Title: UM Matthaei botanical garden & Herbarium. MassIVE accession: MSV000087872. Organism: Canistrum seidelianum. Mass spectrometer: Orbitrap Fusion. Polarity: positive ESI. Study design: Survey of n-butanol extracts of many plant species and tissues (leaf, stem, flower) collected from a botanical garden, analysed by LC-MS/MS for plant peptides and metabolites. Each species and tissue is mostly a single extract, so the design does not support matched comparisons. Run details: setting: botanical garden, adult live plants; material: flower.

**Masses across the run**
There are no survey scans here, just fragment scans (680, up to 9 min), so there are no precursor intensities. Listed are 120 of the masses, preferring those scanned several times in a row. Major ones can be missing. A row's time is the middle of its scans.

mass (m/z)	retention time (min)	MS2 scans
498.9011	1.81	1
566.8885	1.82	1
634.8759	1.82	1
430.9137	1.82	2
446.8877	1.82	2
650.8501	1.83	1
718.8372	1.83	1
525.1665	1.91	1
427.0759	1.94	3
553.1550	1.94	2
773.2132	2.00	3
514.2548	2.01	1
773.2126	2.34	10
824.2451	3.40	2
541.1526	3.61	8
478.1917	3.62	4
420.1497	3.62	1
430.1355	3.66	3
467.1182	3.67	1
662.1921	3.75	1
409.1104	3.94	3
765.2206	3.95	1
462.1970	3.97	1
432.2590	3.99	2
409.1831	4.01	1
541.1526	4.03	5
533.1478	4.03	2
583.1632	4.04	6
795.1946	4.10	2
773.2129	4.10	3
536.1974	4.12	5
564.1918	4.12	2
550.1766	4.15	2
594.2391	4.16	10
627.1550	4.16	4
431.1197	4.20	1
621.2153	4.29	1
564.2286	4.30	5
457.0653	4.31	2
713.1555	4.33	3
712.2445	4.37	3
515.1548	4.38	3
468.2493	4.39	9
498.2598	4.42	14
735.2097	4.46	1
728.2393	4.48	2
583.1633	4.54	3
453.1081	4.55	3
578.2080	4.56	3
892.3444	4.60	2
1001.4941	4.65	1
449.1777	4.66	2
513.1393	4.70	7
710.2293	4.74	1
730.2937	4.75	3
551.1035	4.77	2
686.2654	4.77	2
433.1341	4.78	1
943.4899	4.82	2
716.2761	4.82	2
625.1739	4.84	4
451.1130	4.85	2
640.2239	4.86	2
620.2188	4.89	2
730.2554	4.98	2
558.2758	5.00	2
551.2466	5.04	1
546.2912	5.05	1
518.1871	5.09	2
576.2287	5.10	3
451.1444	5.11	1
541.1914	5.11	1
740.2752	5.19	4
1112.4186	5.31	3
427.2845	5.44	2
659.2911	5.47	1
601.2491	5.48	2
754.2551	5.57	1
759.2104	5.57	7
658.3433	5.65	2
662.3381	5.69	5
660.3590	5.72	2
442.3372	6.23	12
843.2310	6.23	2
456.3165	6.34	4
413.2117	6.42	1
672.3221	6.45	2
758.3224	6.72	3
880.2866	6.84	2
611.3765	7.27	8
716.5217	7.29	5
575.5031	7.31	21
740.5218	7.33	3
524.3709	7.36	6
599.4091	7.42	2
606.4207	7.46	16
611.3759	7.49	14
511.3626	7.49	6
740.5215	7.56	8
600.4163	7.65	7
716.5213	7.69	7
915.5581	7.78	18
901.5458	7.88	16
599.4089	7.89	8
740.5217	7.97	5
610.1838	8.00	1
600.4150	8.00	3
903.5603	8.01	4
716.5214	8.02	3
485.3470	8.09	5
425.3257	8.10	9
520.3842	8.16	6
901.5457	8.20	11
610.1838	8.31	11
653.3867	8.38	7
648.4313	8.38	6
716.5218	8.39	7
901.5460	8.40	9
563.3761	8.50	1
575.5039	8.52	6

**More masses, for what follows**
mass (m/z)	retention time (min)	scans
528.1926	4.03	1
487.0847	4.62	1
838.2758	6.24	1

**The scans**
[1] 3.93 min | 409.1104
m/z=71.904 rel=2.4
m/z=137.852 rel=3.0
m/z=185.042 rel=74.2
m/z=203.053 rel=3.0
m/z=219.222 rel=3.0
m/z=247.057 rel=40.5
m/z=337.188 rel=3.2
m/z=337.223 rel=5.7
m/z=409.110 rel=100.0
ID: Tentatively Sinapoylhexoside, COc1cc(C=CC(=O)OC2OC(CO)C(O)C(O)C2O)cc(OC)c1O or a related isomer (C17H22O10, [M+Na]+). Estimated probability 0.64.
Peak formulas, by exact mass:
- m/z 409.110 C17H22NaO10+ (precursor)
- m/z 247.057 C11H12NaO5+
- m/z 203.053 C6H12NaO6+
- m/z 185.042 C6H10NaO5+
Structure candidates for C17H22O10 [M+Na]+, most likely first:
- Sinapoylhexoside, COc1cc(C=CC(=O)OC2OC(CO)C(O)C(O)C2O)cc(OC)c1O, p=12%
- Sinapic acid O-glucoside, COc1cc(C=CC(=O)O)cc(OC)c1OC1OC(CO)C(O)C(O)C1O, p=7%
- other, p=81%

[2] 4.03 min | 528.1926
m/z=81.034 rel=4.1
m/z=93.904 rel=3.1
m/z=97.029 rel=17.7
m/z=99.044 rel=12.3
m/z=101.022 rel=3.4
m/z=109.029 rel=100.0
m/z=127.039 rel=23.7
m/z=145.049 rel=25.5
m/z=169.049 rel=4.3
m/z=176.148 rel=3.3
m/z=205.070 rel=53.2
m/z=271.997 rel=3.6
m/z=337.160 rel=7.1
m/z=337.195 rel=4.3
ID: Tentatively CC(=O)OCC1OC(OC2(COC(C)=O)OC(CO)C(O)C2O)C(OC(C)=O)C(OC(C)=O)C1O or a related isomer (C20H30O15, [M+NH4]+). Estimated probability 0.51. Class: Carboxylic acids and derivatives.
Peak formulas, by exact mass:
- m/z 205.070 C8H13O6+
- m/z 169.049 C8H9O4+
- m/z 145.049 C6H9O4+
- m/z 127.039 C6H7O3+
- m/z 109.029 C6H5O2+
- m/z 99.044 C5H7O2+
- m/z 97.029 C5H5O2+
- m/z 81.034 C5H5O+
Structure candidates for C20H30O15 [M+NH4]+, most likely first:
- CC(=O)OCC1OC(OC2(COC(C)=O)OC(CO)C(O)C2O)C(OC(C)=O)C(OC(C)=O)C1O, p=22%
- CC(=O)OC1C(OC2(CO)OC(CO)C(OC(C)=O)C2OC(C)=O)OC(CO)C(O)C1OC(C)=O, p=5%
- CC(=O)OCC1OC(OC2OC(COC(C)=O)C(OC(C)=O)C(OC(C)=O)C2O)C(O)C(O)C1O, p=4%
- other, p=69%

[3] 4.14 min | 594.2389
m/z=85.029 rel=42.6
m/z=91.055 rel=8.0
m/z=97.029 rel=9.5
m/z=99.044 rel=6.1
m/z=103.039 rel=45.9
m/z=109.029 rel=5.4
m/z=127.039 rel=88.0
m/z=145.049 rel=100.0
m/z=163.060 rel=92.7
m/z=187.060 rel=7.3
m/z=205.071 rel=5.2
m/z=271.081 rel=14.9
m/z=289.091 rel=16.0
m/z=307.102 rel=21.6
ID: Likely formula C25H36O15 ([M+NH4]+, ion C25H40NO15+). Estimated probability 0.99. Class: Saccharolipids.
Peak formulas, by exact mass:
- m/z 307.102 C12H19O9+
- m/z 289.091 C12H17O8+
- m/z 271.081 C12H15O7+
- m/z 205.071 C8H13O6+
- m/z 187.060 C8H11O5+
- m/z 163.060 C6H11O5+
- m/z 145.049 C6H9O4+
- m/z 127.039 C6H7O3+
- m/z 109.029 C6H5O2+
- m/z 103.039 C4H7O3+
- m/z 99.044 C5H7O2+
- m/z 97.029 C5H5O2+
- m/z 91.055 C7H7+
- m/z 85.029 C4H5O2+

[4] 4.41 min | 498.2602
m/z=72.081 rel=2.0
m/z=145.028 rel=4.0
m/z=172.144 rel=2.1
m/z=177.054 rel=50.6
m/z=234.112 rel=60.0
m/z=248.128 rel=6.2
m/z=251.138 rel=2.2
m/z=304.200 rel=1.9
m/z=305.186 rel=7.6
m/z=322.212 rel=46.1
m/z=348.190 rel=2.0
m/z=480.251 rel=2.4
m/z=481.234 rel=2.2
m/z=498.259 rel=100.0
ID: Neutral formula C27H35N3O6 ([M+H]+); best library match Di-feruloyl-spermidine, SMILES Oc1ccc(C=CC(=O)NCCCNCCCCNC(=O)C=Cc2ccc(O)c(OC)c2)cc1OC. Class: Benzenoids / Phenols.
Peak formulas, by exact mass:
- m/z 498.259 C27H36N3O6+ (precursor)
- m/z 322.212 C17H28N3O3+
- m/z 305.186 C17H25N2O3+
- m/z 234.112 C13H16NO3+ (*CCCNC(=O)C=Cc1ccc(O)c(OC)c1)
- m/z 177.054 C10H9O3+ feruloyl acylium
- m/z 145.028 C9H5O2+

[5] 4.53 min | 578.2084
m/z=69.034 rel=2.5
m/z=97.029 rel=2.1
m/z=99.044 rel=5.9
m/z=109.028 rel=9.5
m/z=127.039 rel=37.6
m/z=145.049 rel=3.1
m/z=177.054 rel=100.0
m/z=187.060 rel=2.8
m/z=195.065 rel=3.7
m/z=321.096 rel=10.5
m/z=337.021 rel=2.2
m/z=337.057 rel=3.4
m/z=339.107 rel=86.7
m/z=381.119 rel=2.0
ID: Tentatively COc1cc(C=CC(=O)OCC2OC(CO)(OC3OC(COC(C)=O)C(O)C(O)C3O)C(O)C2O)ccc1O or a related isomer (C24H32O15, [M+NH4]+). Estimated probability 0.53. Class: Cinnamic acids and derivatives.
Peak formulas, by exact mass:
- m/z 339.107 C16H19O8+
- m/z 321.096 C16H17O7+
- m/z 177.054 C10H9O3+
- m/z 127.039 C6H7O3+
- m/z 109.028 C6H5O2+
- m/z 99.044 C5H7O2+
Structure candidates for C24H32O15 [M+NH4]+, most likely first:
- COc1cc(C=CC(=O)OCC2OC(CO)(OC3OC(COC(C)=O)C(O)C(O)C3O)C(O)C2O)ccc1O, p=23%
- other, p=77%

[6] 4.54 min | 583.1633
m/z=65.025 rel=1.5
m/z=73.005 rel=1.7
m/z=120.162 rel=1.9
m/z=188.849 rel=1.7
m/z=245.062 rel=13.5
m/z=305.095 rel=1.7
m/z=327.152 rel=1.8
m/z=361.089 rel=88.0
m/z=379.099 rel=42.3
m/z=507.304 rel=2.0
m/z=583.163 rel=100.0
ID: Elutes with scan 5, and the two masses fit one molecule, C24H32O15, as [M+NH4]+ there and [M+Na]+ here. From this scan alone: Tentatively COc1cc(C=CC(=O)OC2C(O)C(CO)OC2(CO)OC2OC(COC(C)=O)C(O)C(O)C2O)ccc1O or a related isomer (C24H32O15, [M+Na]+). Estimated probability 0.52. Class: Cinnamic acids and derivatives.
Peak formulas, by exact mass:
- m/z 583.163 C24H32NaO15+ (precursor)
- m/z 379.099 C16H20NaO9+
- m/z 361.089 C16H18NaO8+
Structure candidates for C24H32O15 [M+Na]+, most likely first:
- COc1cc(C=CC(=O)OC2C(O)C(CO)OC2(CO)OC2OC(COC(C)=O)C(O)C(O)C2O)ccc1O, p=18%
- COc1cc(C=CC(=O)OCC2OC(CO)(OC3OC(COC(C)=O)C(O)C(O)C3O)C(O)C2O)ccc1O, p=9%
- COc1cc(C=CC(=O)OC2C(O)C(CO)OC2(CO)OC2OC(CO)C(O)C(O)C2OC(C)=O)ccc1O (in silico), p=6%
- other, p=67%

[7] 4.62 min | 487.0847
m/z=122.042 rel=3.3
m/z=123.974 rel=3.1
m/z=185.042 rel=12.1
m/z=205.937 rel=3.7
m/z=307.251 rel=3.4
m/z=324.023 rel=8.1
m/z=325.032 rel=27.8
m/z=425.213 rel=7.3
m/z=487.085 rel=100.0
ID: Tentatively Isoquercitroside, O=c1c(OC2OC(C(O)CO)C(O)C2O)c(-c2ccc(O)c(O)c2)oc2cc(O)cc(O)c12 or a related isomer (C21H20O12, [M+Na]+). This scan alone may not settle the call. Estimated probability 0.57.
Peak formulas, by exact mass:
- m/z 487.085 C21H20NaO12+ (precursor)
- m/z 325.032 C15H10NaO7+
- m/z 185.042 C6H10NaO5+
Structure candidates for C21H20O12 [M+Na]+, most likely first:
- Isoquercitroside, O=c1c(OC2OC(C(O)CO)C(O)C2O)c(-c2ccc(O)c(O)c2)oc2cc(O)cc(O)c12, p=40%
- O=c1c(OC2OC(CO)C(O)C(O)C2O)c(-c2ccc(O)c(O)c2)oc2c(O)ccc(O)c12, p=4%
- O=c1c(OC2OC(O)C(O)C(O)C2CO)c(-c2ccc(O)c(O)c2)oc2cc(O)cc(O)c12, p=3%
- O=c1c(OC2OC(C(O)CO)C(O)C2O)c(-c2ccc(O)cc2)oc2c(O)c(O)cc(O)c12, p=3%
- O=c1c(OC2OC(CO)C(O)C(O)C2O)c(-c2ccc(O)c(O)c2)oc2ccc(O)c(O)c12, p=3%
- other, p=47%

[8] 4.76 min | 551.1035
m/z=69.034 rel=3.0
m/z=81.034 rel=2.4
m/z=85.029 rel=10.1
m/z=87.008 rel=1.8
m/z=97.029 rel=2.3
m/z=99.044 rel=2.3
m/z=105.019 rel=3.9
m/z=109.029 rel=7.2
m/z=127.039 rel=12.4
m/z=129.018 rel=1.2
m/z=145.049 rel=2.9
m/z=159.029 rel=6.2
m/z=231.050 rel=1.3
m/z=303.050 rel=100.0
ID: Quercetin 3-O-malonylglucoside, C24H22O15, [M+H]+, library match (level 2). SMILES O=C(O)CC(=O)OCC1OC(Oc2c(-c3ccc(O)c(O)c3)oc3cc(O)cc(O)c3c2=O)C(O)C(O)C1O Regioisomers cannot be ruled out by MS2. (Phenylpropanoids and polyketides / Flavonoids).
Peak formulas, by exact mass:
- m/z 303.050 C15H11O7+
- m/z 231.050 C9H11O7+
- m/z 159.029 C6H7O5+
- m/z 145.049 C6H9O4+
- m/z 129.018 C5H5O4+
- m/z 127.039 C6H7O3+
- m/z 109.029 C6H5O2+
- m/z 105.019 C3H5O4+
- m/z 99.044 C5H7O2+
- m/z 97.029 C5H5O2+
- m/z 87.008 C3H3O3+
- m/z 85.029 C4H5O2+
- m/z 81.034 C5H5O+
- m/z 69.034 C4H5O+

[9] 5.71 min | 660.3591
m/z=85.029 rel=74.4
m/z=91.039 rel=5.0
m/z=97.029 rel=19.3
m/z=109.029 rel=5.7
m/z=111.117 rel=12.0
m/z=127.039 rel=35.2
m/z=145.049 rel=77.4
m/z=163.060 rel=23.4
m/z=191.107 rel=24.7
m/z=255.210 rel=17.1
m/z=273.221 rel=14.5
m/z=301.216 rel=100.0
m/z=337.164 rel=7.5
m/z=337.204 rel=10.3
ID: Likely Steviolbioside, C=C1CC23CCC4C(C)(C(=O)O)CCCC4(C)C2CCC1(OC1OC(CO)C(O)C(O)C1OC1OC(CO)C(O)C(O)C1O)C3 or a close isomer (C32H50O13, [M+NH4]+). Estimated probability 0.76. Class: Prenol lipids.
Peak formulas, by exact mass:
- m/z 337.204 C22H27NO2+•
- m/z 337.164 C18H25O6+
- m/z 301.216 C20H29O2+
- m/z 273.221 C19H29O+
- m/z 255.210 C19H27+
- m/z 191.107 C12H15O2+
- m/z 163.060 C6H11O5+
- m/z 145.049 C6H9O4+
- m/z 127.039 C6H7O3+
- m/z 111.117 C8H15+
- m/z 109.029 C6H5O2+
- m/z 97.029 C5H5O2+
- m/z 91.039 C3H7O3+
- m/z 85.029 C4H5O2+
Structure candidates for C32H50O13 [M+NH4]+, most likely first:
- Steviolbioside, C=C1CC23CCC4C(C)(C(=O)O)CCCC4(C)C2CCC1(OC1OC(CO)C(O)C(O)C1OC1OC(CO)C(O)C(O)C1O)C3, p=41%
- C=C1CC2C3CC4C(CCCC4(C)C(=O)O)C2C(C)CC1(OC1OC(CO)C(O)C(O)C1OC1OC(CO)C(O)C(O)C1O)C3, p=5%
- other, p=54%

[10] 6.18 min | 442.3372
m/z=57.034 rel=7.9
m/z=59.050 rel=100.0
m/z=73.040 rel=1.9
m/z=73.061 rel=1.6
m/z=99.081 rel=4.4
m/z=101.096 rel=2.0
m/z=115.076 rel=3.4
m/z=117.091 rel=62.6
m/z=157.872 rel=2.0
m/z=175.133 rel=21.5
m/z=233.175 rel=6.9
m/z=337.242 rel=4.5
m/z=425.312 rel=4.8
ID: [M+NH4]+ of C21H44O8, probably PPG (7), CC(O)COC(C)COC(C)COC(C)COC(C)COC(C)COC(C)CO. Estimated probability 0.86. Class: Organooxygen compounds.
Peak formulas, by exact mass:
- m/z 425.312 C21H45O8+
- m/z 233.175 C12H25O4+
- m/z 175.133 C9H19O3+
- m/z 117.091 C6H13O2+
- m/z 99.081 C6H11O+
- m/z 59.050 C3H7O+
- m/z 57.034 C3H5O+
Structure candidates for C21H44O8 [M+NH4]+, most likely first:
- PPG (7), CC(O)COC(C)COC(C)COC(C)COC(C)COC(C)COC(C)CO, p=86%
- CC(O)COCC(C)OCC(C)OCC(C)OCC(C)OCC(C)OCC(C)O, p=3%
- other, p=11%

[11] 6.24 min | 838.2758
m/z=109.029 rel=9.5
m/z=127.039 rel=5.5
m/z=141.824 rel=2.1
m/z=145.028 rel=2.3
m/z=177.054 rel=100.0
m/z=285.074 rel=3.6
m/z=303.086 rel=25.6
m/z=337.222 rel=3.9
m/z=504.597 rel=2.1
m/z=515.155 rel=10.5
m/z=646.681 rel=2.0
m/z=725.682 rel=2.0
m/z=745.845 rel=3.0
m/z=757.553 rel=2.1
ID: [M+NH4]+ of C38H44O20: Smiglaside C (Not validated), COc1cc(C=CC(=O)OCC2OC(CO)(OC3OC(COC(C)=O)C(OC(C)=O)C(O)C3OC(C)=O)C(OC(=O)C=Cc3ccc(O)c(OC)c3)C2O)ccc1O, or an isomer much like it. Estimated probability 0.98. Class: Carboxylic acids and derivatives.
Peak formulas, by exact mass:
- m/z 515.155 C26H27O11+
- m/z 303.086 C16H15O6+
- m/z 177.054 C10H9O3+
- m/z 127.039 C6H7O3+
- m/z 109.029 C6H5O2+
Structure candidates for C38H44O20 [M+NH4]+, most likely first:
- Smiglaside C (Not validated), COc1cc(C=CC(=O)OCC2OC(CO)(OC3OC(COC(C)=O)C(OC(C)=O)C(O)C3OC(C)=O)C(OC(=O)C=Cc3ccc(O)c(OC)c3)C2O)ccc1O, p=35%
- COc1cc(C=CC(=O)OCC2OC(COC(C)=O)(OC3OC(COC(C)=O)C(O)C(O)C3O)C(OC(=O)C=Cc3ccc(O)c(OC)c3)C2OC(C)=O)ccc1O, p=3%
- other, p=62%

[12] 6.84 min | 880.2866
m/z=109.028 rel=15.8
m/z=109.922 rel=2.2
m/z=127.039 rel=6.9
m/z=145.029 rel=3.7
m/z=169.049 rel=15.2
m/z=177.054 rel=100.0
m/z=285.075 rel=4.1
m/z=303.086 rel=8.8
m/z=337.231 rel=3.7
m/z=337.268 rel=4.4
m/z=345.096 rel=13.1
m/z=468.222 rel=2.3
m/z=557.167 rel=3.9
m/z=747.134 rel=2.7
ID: Tentatively COc1cc(C=CC(=O)OCC2OC(COC(C)=O)(OC3OC(COC(C)=O)C(O)C(OC(C)=O)C3OC(C)=O)C(OC(=O)C=Cc3ccc(O)c(OC)c3)C2O)ccc1O or a related isomer (C40H46O21, [M+NH4]+). Estimated probability 0.53. Class: Carboxylic acids and derivatives.
Peak formulas, by exact mass:
- m/z 345.096 C18H17O7+
- m/z 303.086 C16H15O6+
- m/z 285.075 C16H13O5+
- m/z 177.054 C10H9O3+
- m/z 169.049 C8H9O4+
- m/z 127.039 C6H7O3+
- m/z 109.028 C6H5O2+

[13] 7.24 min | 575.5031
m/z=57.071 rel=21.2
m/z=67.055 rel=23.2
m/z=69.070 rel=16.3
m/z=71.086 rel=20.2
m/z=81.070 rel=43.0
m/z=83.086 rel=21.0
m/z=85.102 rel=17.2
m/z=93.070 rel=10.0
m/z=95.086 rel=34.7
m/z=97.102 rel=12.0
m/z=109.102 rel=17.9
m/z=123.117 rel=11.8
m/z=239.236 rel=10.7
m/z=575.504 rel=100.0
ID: Likely formula C37H68O5 ([M+H-H2O]+, ion C37H67O4+). Estimated probability 0.92. Class: Glycerolipids.
Peak formulas, by exact mass:
- m/z 575.504 C37H67O4+ (precursor)
- m/z 239.236 C16H31O+
- m/z 123.117 C9H15+
- m/z 109.102 C8H13+
- m/z 97.102 C7H13+
- m/z 95.086 C7H11+
- m/z 93.070 C7H9+
- m/z 85.102 C6H13+
- m/z 83.086 C6H11+
- m/z 81.070 C6H9+
- m/z 71.086 C5H11+
- m/z 69.070 C5H9+
- m/z 67.055 C5H7+
- m/z 57.071 C4H9+

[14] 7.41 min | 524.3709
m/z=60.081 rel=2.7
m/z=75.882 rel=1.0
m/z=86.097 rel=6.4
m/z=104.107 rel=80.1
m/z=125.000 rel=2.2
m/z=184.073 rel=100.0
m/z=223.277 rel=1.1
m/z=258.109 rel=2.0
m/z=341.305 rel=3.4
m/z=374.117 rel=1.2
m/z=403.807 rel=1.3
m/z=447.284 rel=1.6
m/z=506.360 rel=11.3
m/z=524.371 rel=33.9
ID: [M+H]+ of LPC 18:0, C26H54NO7P (rule-based lipid annotation).
Peak formulas, by exact mass:
- m/z 524.371 C26H55NO7P+ (precursor)
- m/z 506.360 C26H53NO6P+
- m/z 184.073 C5H15NO4P+
- m/z 104.107 C5H14NO+
- m/z 86.097 C5H12N+

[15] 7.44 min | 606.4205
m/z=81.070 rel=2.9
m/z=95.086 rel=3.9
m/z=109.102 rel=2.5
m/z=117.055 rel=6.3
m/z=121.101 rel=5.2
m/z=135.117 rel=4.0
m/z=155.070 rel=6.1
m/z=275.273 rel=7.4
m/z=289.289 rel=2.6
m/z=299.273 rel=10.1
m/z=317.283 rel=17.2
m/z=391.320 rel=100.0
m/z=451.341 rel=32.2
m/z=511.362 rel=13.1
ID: Likely formula C31H56O10 ([M+NH4]+, ion C31H60NO10+). Some main peaks are unassigned, so the spectrum may be mixed.

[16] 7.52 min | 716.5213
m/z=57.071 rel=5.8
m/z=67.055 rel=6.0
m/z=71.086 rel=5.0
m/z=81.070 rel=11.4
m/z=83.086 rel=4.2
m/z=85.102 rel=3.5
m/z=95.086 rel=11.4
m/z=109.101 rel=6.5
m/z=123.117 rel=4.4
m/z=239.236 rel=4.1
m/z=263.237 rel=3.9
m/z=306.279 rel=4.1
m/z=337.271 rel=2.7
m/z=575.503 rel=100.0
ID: phosphatidylethanolamine; PE 34:2; C39H74NO8P; [M+H]+. Sum composition; the individual chains are not resolved.
Peak formulas, by exact mass:
- m/z 575.503 C37H67O4+
- m/z 306.279 C20H36NO+
- m/z 123.117 C9H15+
- m/z 109.101 C8H13+
- m/z 95.086 C7H11+
- m/z 83.086 C6H11+
- m/z 81.070 C6H9+
- m/z 71.086 C5H11+
- m/z 67.055 C5H7+
- m/z 57.071 C4H9+

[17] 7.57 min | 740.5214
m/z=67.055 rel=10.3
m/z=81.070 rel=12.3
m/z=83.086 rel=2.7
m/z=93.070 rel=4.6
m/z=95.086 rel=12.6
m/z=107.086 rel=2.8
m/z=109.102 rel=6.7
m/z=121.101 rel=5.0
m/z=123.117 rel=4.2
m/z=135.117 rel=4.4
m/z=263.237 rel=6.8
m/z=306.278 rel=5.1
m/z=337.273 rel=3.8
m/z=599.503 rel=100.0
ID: Fragments are those of a phosphatidylethanolamine. Mass fits PE 36:4, C41H74NO8P, as [M+H]+. Sum composition; the individual chains are not resolved.
Peak formulas, by exact mass:
- m/z 599.503 C39H67O4+
- m/z 306.278 C20H36NO+
- m/z 263.237 C18H31O+
- m/z 135.117 C10H15+
- m/z 123.117 C9H15+
- m/z 121.101 C9H13+
- m/z 109.102 C8H13+
- m/z 95.086 C7H11+
- m/z 93.070 C7H9+
- m/z 81.070 C6H9+
- m/z 67.055 C5H7+

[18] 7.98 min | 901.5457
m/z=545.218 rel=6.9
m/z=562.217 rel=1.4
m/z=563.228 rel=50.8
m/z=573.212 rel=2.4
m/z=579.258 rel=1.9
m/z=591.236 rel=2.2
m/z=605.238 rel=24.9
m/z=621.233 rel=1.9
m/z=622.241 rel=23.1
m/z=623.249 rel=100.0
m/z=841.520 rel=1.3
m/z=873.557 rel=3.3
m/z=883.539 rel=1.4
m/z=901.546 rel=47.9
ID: Tentatively C=CC1=C(C)C2=NC1=CC1=NC(=C(CC)C1=CO)C=c1[nH]c3c(c1C)C(=O)C(O)(C(=O)OC)C=3C1=NC(=C2)C(C)C1CCC(=O)OCC=C(C)CCCC(C)CCCC(C)CCCC(C)C or a related isomer (C55H72N4O7, [M+H]+). Estimated probability 0.51.
Peak formulas, by exact mass:
- m/z 901.546 C55H73N4O7+ (precursor)
- m/z 623.249 C35H35N4O7+
- m/z 622.241 C35H34N4O7+•
- m/z 605.238 C35H33N4O6+
- m/z 563.228 C33H31N4O5+
- m/z 545.218 C33H29N4O4+

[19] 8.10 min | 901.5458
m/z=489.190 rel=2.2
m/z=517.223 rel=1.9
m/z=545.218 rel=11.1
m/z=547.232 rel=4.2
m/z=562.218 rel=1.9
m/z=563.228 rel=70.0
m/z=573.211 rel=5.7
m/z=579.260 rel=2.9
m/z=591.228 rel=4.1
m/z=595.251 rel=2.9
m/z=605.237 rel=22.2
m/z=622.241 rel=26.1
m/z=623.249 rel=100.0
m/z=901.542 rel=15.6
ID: Tentatively C=CC1=C(C)C2=NC1=CC1=NC(=C(CC)C1=CO)C=c1[nH]c3c(c1C)C(=O)C(O)(C(=O)OC)C=3C1=NC(=C2)C(C)C1CCC(=O)OCC=C(C)CCCC(C)CCCC(C)CCCC(C)C or a related isomer (C55H72N4O7, [M+H]+). Estimated probability 0.51.
Peak formulas, by exact mass:
- m/z 901.542 C55H73N4O7+ (precursor)
- m/z 623.249 C35H35N4O7+
- m/z 622.241 C35H34N4O7+•
- m/z 605.237 C35H33N4O6+
- m/z 591.228 C34H31N4O6+
- m/z 573.211 C34H29N4O5+
- m/z 563.228 C33H31N4O5+
- m/z 545.218 C33H29N4O4+

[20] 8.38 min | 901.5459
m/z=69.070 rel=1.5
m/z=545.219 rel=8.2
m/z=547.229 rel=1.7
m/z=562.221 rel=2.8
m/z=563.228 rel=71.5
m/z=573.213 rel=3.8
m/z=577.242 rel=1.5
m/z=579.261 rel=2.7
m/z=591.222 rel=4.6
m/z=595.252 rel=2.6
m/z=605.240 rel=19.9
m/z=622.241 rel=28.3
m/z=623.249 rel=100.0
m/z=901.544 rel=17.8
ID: Tentatively C=CC1=C(C)C2=NC1=CC1=NC(=C(CC)C1=CO)C=c1[nH]c3c(c1C)C(=O)C(O)(C(=O)OC)C=3C1=NC(=C2)C(C)C1CCC(=O)OCC=C(C)CCCC(C)CCCC(C)CCCC(C)C or a related isomer (C55H72N4O7, [M+H]+). Estimated probability 0.51.
Peak formulas, by exact mass:
- m/z 901.544 C55H73N4O7+ (precursor)
- m/z 623.249 C35H35N4O7+
- m/z 622.241 C35H34N4O7+•
- m/z 605.240 C35H33N4O6+
- m/z 563.228 C33H31N4O5+
- m/z 545.219 C33H29N4O4+

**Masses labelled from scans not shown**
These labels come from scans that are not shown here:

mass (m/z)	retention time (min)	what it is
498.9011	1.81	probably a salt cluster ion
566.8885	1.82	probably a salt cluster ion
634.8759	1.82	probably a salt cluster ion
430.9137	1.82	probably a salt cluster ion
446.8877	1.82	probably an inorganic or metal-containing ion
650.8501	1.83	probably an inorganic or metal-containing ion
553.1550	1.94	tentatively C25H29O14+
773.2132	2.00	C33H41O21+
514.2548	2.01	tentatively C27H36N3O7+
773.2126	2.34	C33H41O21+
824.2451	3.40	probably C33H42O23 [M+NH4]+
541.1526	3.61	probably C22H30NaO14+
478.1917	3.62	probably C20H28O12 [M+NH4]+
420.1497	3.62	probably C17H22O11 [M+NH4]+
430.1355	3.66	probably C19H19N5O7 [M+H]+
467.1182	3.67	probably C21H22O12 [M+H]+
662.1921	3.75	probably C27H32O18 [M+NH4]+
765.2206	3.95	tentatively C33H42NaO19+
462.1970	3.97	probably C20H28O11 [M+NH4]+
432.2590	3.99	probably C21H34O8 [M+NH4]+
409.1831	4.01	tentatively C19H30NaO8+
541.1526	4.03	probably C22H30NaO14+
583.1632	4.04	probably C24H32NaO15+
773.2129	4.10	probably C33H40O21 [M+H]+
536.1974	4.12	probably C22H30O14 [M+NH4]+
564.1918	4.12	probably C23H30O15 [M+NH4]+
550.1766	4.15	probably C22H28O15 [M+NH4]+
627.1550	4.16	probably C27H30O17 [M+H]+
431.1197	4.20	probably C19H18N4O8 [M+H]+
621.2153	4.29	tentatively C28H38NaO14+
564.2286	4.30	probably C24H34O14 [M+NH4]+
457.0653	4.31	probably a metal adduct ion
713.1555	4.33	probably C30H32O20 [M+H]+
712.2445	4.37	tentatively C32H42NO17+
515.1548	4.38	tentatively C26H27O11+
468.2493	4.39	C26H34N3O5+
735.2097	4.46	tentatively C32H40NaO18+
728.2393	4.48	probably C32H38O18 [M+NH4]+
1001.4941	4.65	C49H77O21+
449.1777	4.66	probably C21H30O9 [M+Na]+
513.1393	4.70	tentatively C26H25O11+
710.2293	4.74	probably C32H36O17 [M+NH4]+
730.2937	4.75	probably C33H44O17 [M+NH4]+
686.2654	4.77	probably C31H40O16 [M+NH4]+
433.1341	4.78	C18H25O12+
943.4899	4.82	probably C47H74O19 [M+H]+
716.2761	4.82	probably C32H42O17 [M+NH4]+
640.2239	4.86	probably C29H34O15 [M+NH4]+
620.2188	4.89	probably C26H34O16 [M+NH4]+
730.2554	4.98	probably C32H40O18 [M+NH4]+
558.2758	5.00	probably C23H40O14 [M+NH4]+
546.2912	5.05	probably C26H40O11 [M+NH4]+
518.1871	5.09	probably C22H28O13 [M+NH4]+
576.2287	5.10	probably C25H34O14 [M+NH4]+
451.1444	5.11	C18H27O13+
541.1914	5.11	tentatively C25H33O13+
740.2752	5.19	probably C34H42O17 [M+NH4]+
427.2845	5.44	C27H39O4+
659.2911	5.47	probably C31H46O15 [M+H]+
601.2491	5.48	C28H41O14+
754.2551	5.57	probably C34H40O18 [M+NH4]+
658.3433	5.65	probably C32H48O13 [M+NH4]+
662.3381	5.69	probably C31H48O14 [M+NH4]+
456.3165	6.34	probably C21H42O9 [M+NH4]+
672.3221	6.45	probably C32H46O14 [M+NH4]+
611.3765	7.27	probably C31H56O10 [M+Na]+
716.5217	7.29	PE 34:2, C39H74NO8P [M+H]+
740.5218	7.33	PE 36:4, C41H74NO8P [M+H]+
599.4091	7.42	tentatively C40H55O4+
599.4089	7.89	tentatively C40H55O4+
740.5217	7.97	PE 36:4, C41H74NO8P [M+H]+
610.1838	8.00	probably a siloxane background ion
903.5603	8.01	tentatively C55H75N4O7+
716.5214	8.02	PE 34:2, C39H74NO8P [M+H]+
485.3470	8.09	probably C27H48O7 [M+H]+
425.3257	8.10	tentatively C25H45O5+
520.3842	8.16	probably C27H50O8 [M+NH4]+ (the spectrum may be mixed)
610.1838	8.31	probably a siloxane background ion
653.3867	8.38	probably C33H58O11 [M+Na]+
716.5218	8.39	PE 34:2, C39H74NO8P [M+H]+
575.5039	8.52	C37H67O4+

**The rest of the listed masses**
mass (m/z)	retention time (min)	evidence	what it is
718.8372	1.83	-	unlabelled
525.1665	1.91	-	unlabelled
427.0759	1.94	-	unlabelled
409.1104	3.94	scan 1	tentatively Sinapoylhexoside or an isomer, C17H22O10 [M+Na]+
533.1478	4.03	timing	probably [M+Na]+ of the molecule that gives 528.1926 (C20H30O15)
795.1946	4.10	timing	probably [M+Na]+ of the molecule that gives 773.2129 (C33H40O21)
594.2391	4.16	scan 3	probably C25H36O15 [M+NH4]+
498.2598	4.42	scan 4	putatively Di-feruloyl-spermidine, C27H35N3O6 [M+H]+
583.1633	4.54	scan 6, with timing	tentatively COc1cc(C=CC(=O)OC2C(O)C(CO)OC2(CO)OC2OC(COC(C)=O)C(O)C(O)C2O)ccc1O or an isomer, C24H32O15 [M+Na]+, though it may just be [M+Na]+ of the molecule that gives 578.2080 (C24H32O15)
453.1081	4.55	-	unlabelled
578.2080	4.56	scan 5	tentatively COc1cc(C=CC(=O)OCC2OC(CO)(OC3OC(COC(C)=O)C(O)C(O)C3O)C(O)C2O)ccc1O or an isomer, C24H32O15 [M+NH4]+
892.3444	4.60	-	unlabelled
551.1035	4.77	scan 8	putatively Quercetin 3-O-malonylglucoside or an isomer, C24H22O15 [M+H]+
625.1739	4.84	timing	probably [M+Na]+ of the molecule that gives 620.2188 (C26H34O16)
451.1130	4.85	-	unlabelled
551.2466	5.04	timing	probably [M+Na]+ of the molecule that gives 546.2912 (C26H40O11)
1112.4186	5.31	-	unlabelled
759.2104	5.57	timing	probably [M+Na]+ of the molecule that gives 754.2551 (C34H40O18)
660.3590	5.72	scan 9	likely Steviolbioside or an isomer, C32H50O13 [M+NH4]+
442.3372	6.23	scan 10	likely PPG (7), C21H44O8 [M+NH4]+, usually a lab contaminant
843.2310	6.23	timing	probably [M+Na]+ of the molecule that gives 838.2758 (Smiglaside C (Not validated) or an isomer)
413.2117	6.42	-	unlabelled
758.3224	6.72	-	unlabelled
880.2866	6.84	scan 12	tentatively COc1cc(C=CC(=O)OCC2OC(COC(C)=O)(OC3OC(COC(C)=O)C(O)C(OC(C)=O)C3OC(C)=O)C(OC(=O)C=Cc3ccc(O)c(OC)c3)C2O)ccc1O or an isomer, C40H46O21 [M+NH4]+
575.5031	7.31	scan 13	probably C37H68O5 [M+H-H2O]+
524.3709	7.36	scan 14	LPC 18:0, C26H54NO7P [M+H]+
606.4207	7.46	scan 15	probably C31H56O10 [M+NH4]+ (the spectrum may be mixed)
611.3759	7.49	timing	probably [M+Na]+ of the molecule that gives 606.4207 (C31H56O10)
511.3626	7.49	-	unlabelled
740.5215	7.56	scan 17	PE 36:4, C41H74NO8P [M+H]+
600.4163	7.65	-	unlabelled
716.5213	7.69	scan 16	PE 34:2, C39H74NO8P [M+H]+
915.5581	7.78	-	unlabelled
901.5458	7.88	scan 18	tentatively C=CC1=C(C)C2=NC1=CC1=NC(=C(CC)C1=CO)C=c1[nH]c3c(c1C)C(=O)C(O)(C(=O)OC)C=3C1=NC(=C2)C(C)C1CCC(=O)OCC=C(C)CCCC(C)CCCC(C)CCCC(C)C or an isomer, C55H72N4O7 [M+H]+
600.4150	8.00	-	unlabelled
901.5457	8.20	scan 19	tentatively C=CC1=C(C)C2=NC1=CC1=NC(=C(CC)C1=CO)C=c1[nH]c3c(c1C)C(=O)C(O)(C(=O)OC)C=3C1=NC(=C2)C(C)C1CCC(=O)OCC=C(C)CCCC(C)CCCC(C)CCCC(C)C or an isomer, C55H72N4O7 [M+H]+
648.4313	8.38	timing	probably [M+NH4]+ of the molecule that gives 653.3867 (C33H58O11)
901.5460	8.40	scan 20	tentatively C=CC1=C(C)C2=NC1=CC1=NC(=C(CC)C1=CO)C=c1[nH]c3c(c1C)C(=O)C(O)(C(=O)OC)C=3C1=NC(=C2)C(C)C1CCC(=O)OCC=C(C)CCCC(C)CCCC(C)CCCC(C)C or an isomer, C55H72N4O7 [M+H]+
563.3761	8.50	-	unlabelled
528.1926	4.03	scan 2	tentatively CC(=O)OCC1OC(OC2(COC(C)=O)OC(CO)C(O)C2O)C(OC(C)=O)C(OC(C)=O)C1O or an isomer, C20H30O15 [M+NH4]+
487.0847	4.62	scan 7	tentatively Isoquercitroside or an isomer, C21H20O12 [M+Na]+
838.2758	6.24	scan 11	Smiglaside C (Not validated) or an isomer, C38H44O20 [M+NH4]+

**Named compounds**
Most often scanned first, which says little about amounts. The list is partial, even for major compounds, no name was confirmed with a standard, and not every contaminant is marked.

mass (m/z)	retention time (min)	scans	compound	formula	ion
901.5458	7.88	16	tentatively C=CC1=C(C)C2=NC1=CC1=NC(=C(CC)C1=CO)C=c1[nH]c3c(c1C)C(=O)C(O)(C(=O)OC)C=3C1=NC(=C2)C(C)C1CCC(=O)OCC=C(C)CCCC(C)CCCC(C)CCCC(C)C or an isomer	C55H72N4O7	[M+H]+
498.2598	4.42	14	putatively Di-feruloyl-spermidine	C27H35N3O6	[M+H]+
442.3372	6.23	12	likely PPG (7), usually a lab contaminant	C21H44O8	[M+NH4]+
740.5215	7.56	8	PE 36:4	C41H74NO8P	[M+H]+
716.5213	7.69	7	PE 34:2	C39H74NO8P	[M+H]+
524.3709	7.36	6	LPC 18:0	C26H54NO7P	[M+H]+
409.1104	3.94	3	tentatively Sinapoylhexoside or an isomer	C17H22O10	[M+Na]+
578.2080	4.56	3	tentatively COc1cc(C=CC(=O)OCC2OC(CO)(OC3OC(COC(C)=O)C(O)C(O)C3O)C(O)C2O)ccc1O or an isomer	C24H32O15	[M+NH4]+
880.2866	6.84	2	tentatively COc1cc(C=CC(=O)OCC2OC(COC(C)=O)(OC3OC(COC(C)=O)C(O)C(OC(C)=O)C3OC(C)=O)C(OC(=O)C=Cc3ccc(O)c(OC)c3)C2O)ccc1O or an isomer	C40H46O21	[M+NH4]+
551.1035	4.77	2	putatively Quercetin 3-O-malonylglucoside or an isomer	C24H22O15	[M+H]+
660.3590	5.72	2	likely Steviolbioside or an isomer	C32H50O13	[M+NH4]+
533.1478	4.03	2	tentatively CC(=O)OCC1OC(OC2(COC(C)=O)OC(CO)C(O)C2O)C(OC(C)=O)C(OC(C)=O)C1O or an isomer	C20H30O15	probably [M+Na]+
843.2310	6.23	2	Smiglaside C (Not validated) or an isomer	C38H44O20	probably [M+Na]+
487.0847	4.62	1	tentatively Isoquercitroside or an isomer	C21H20O12	[M+Na]+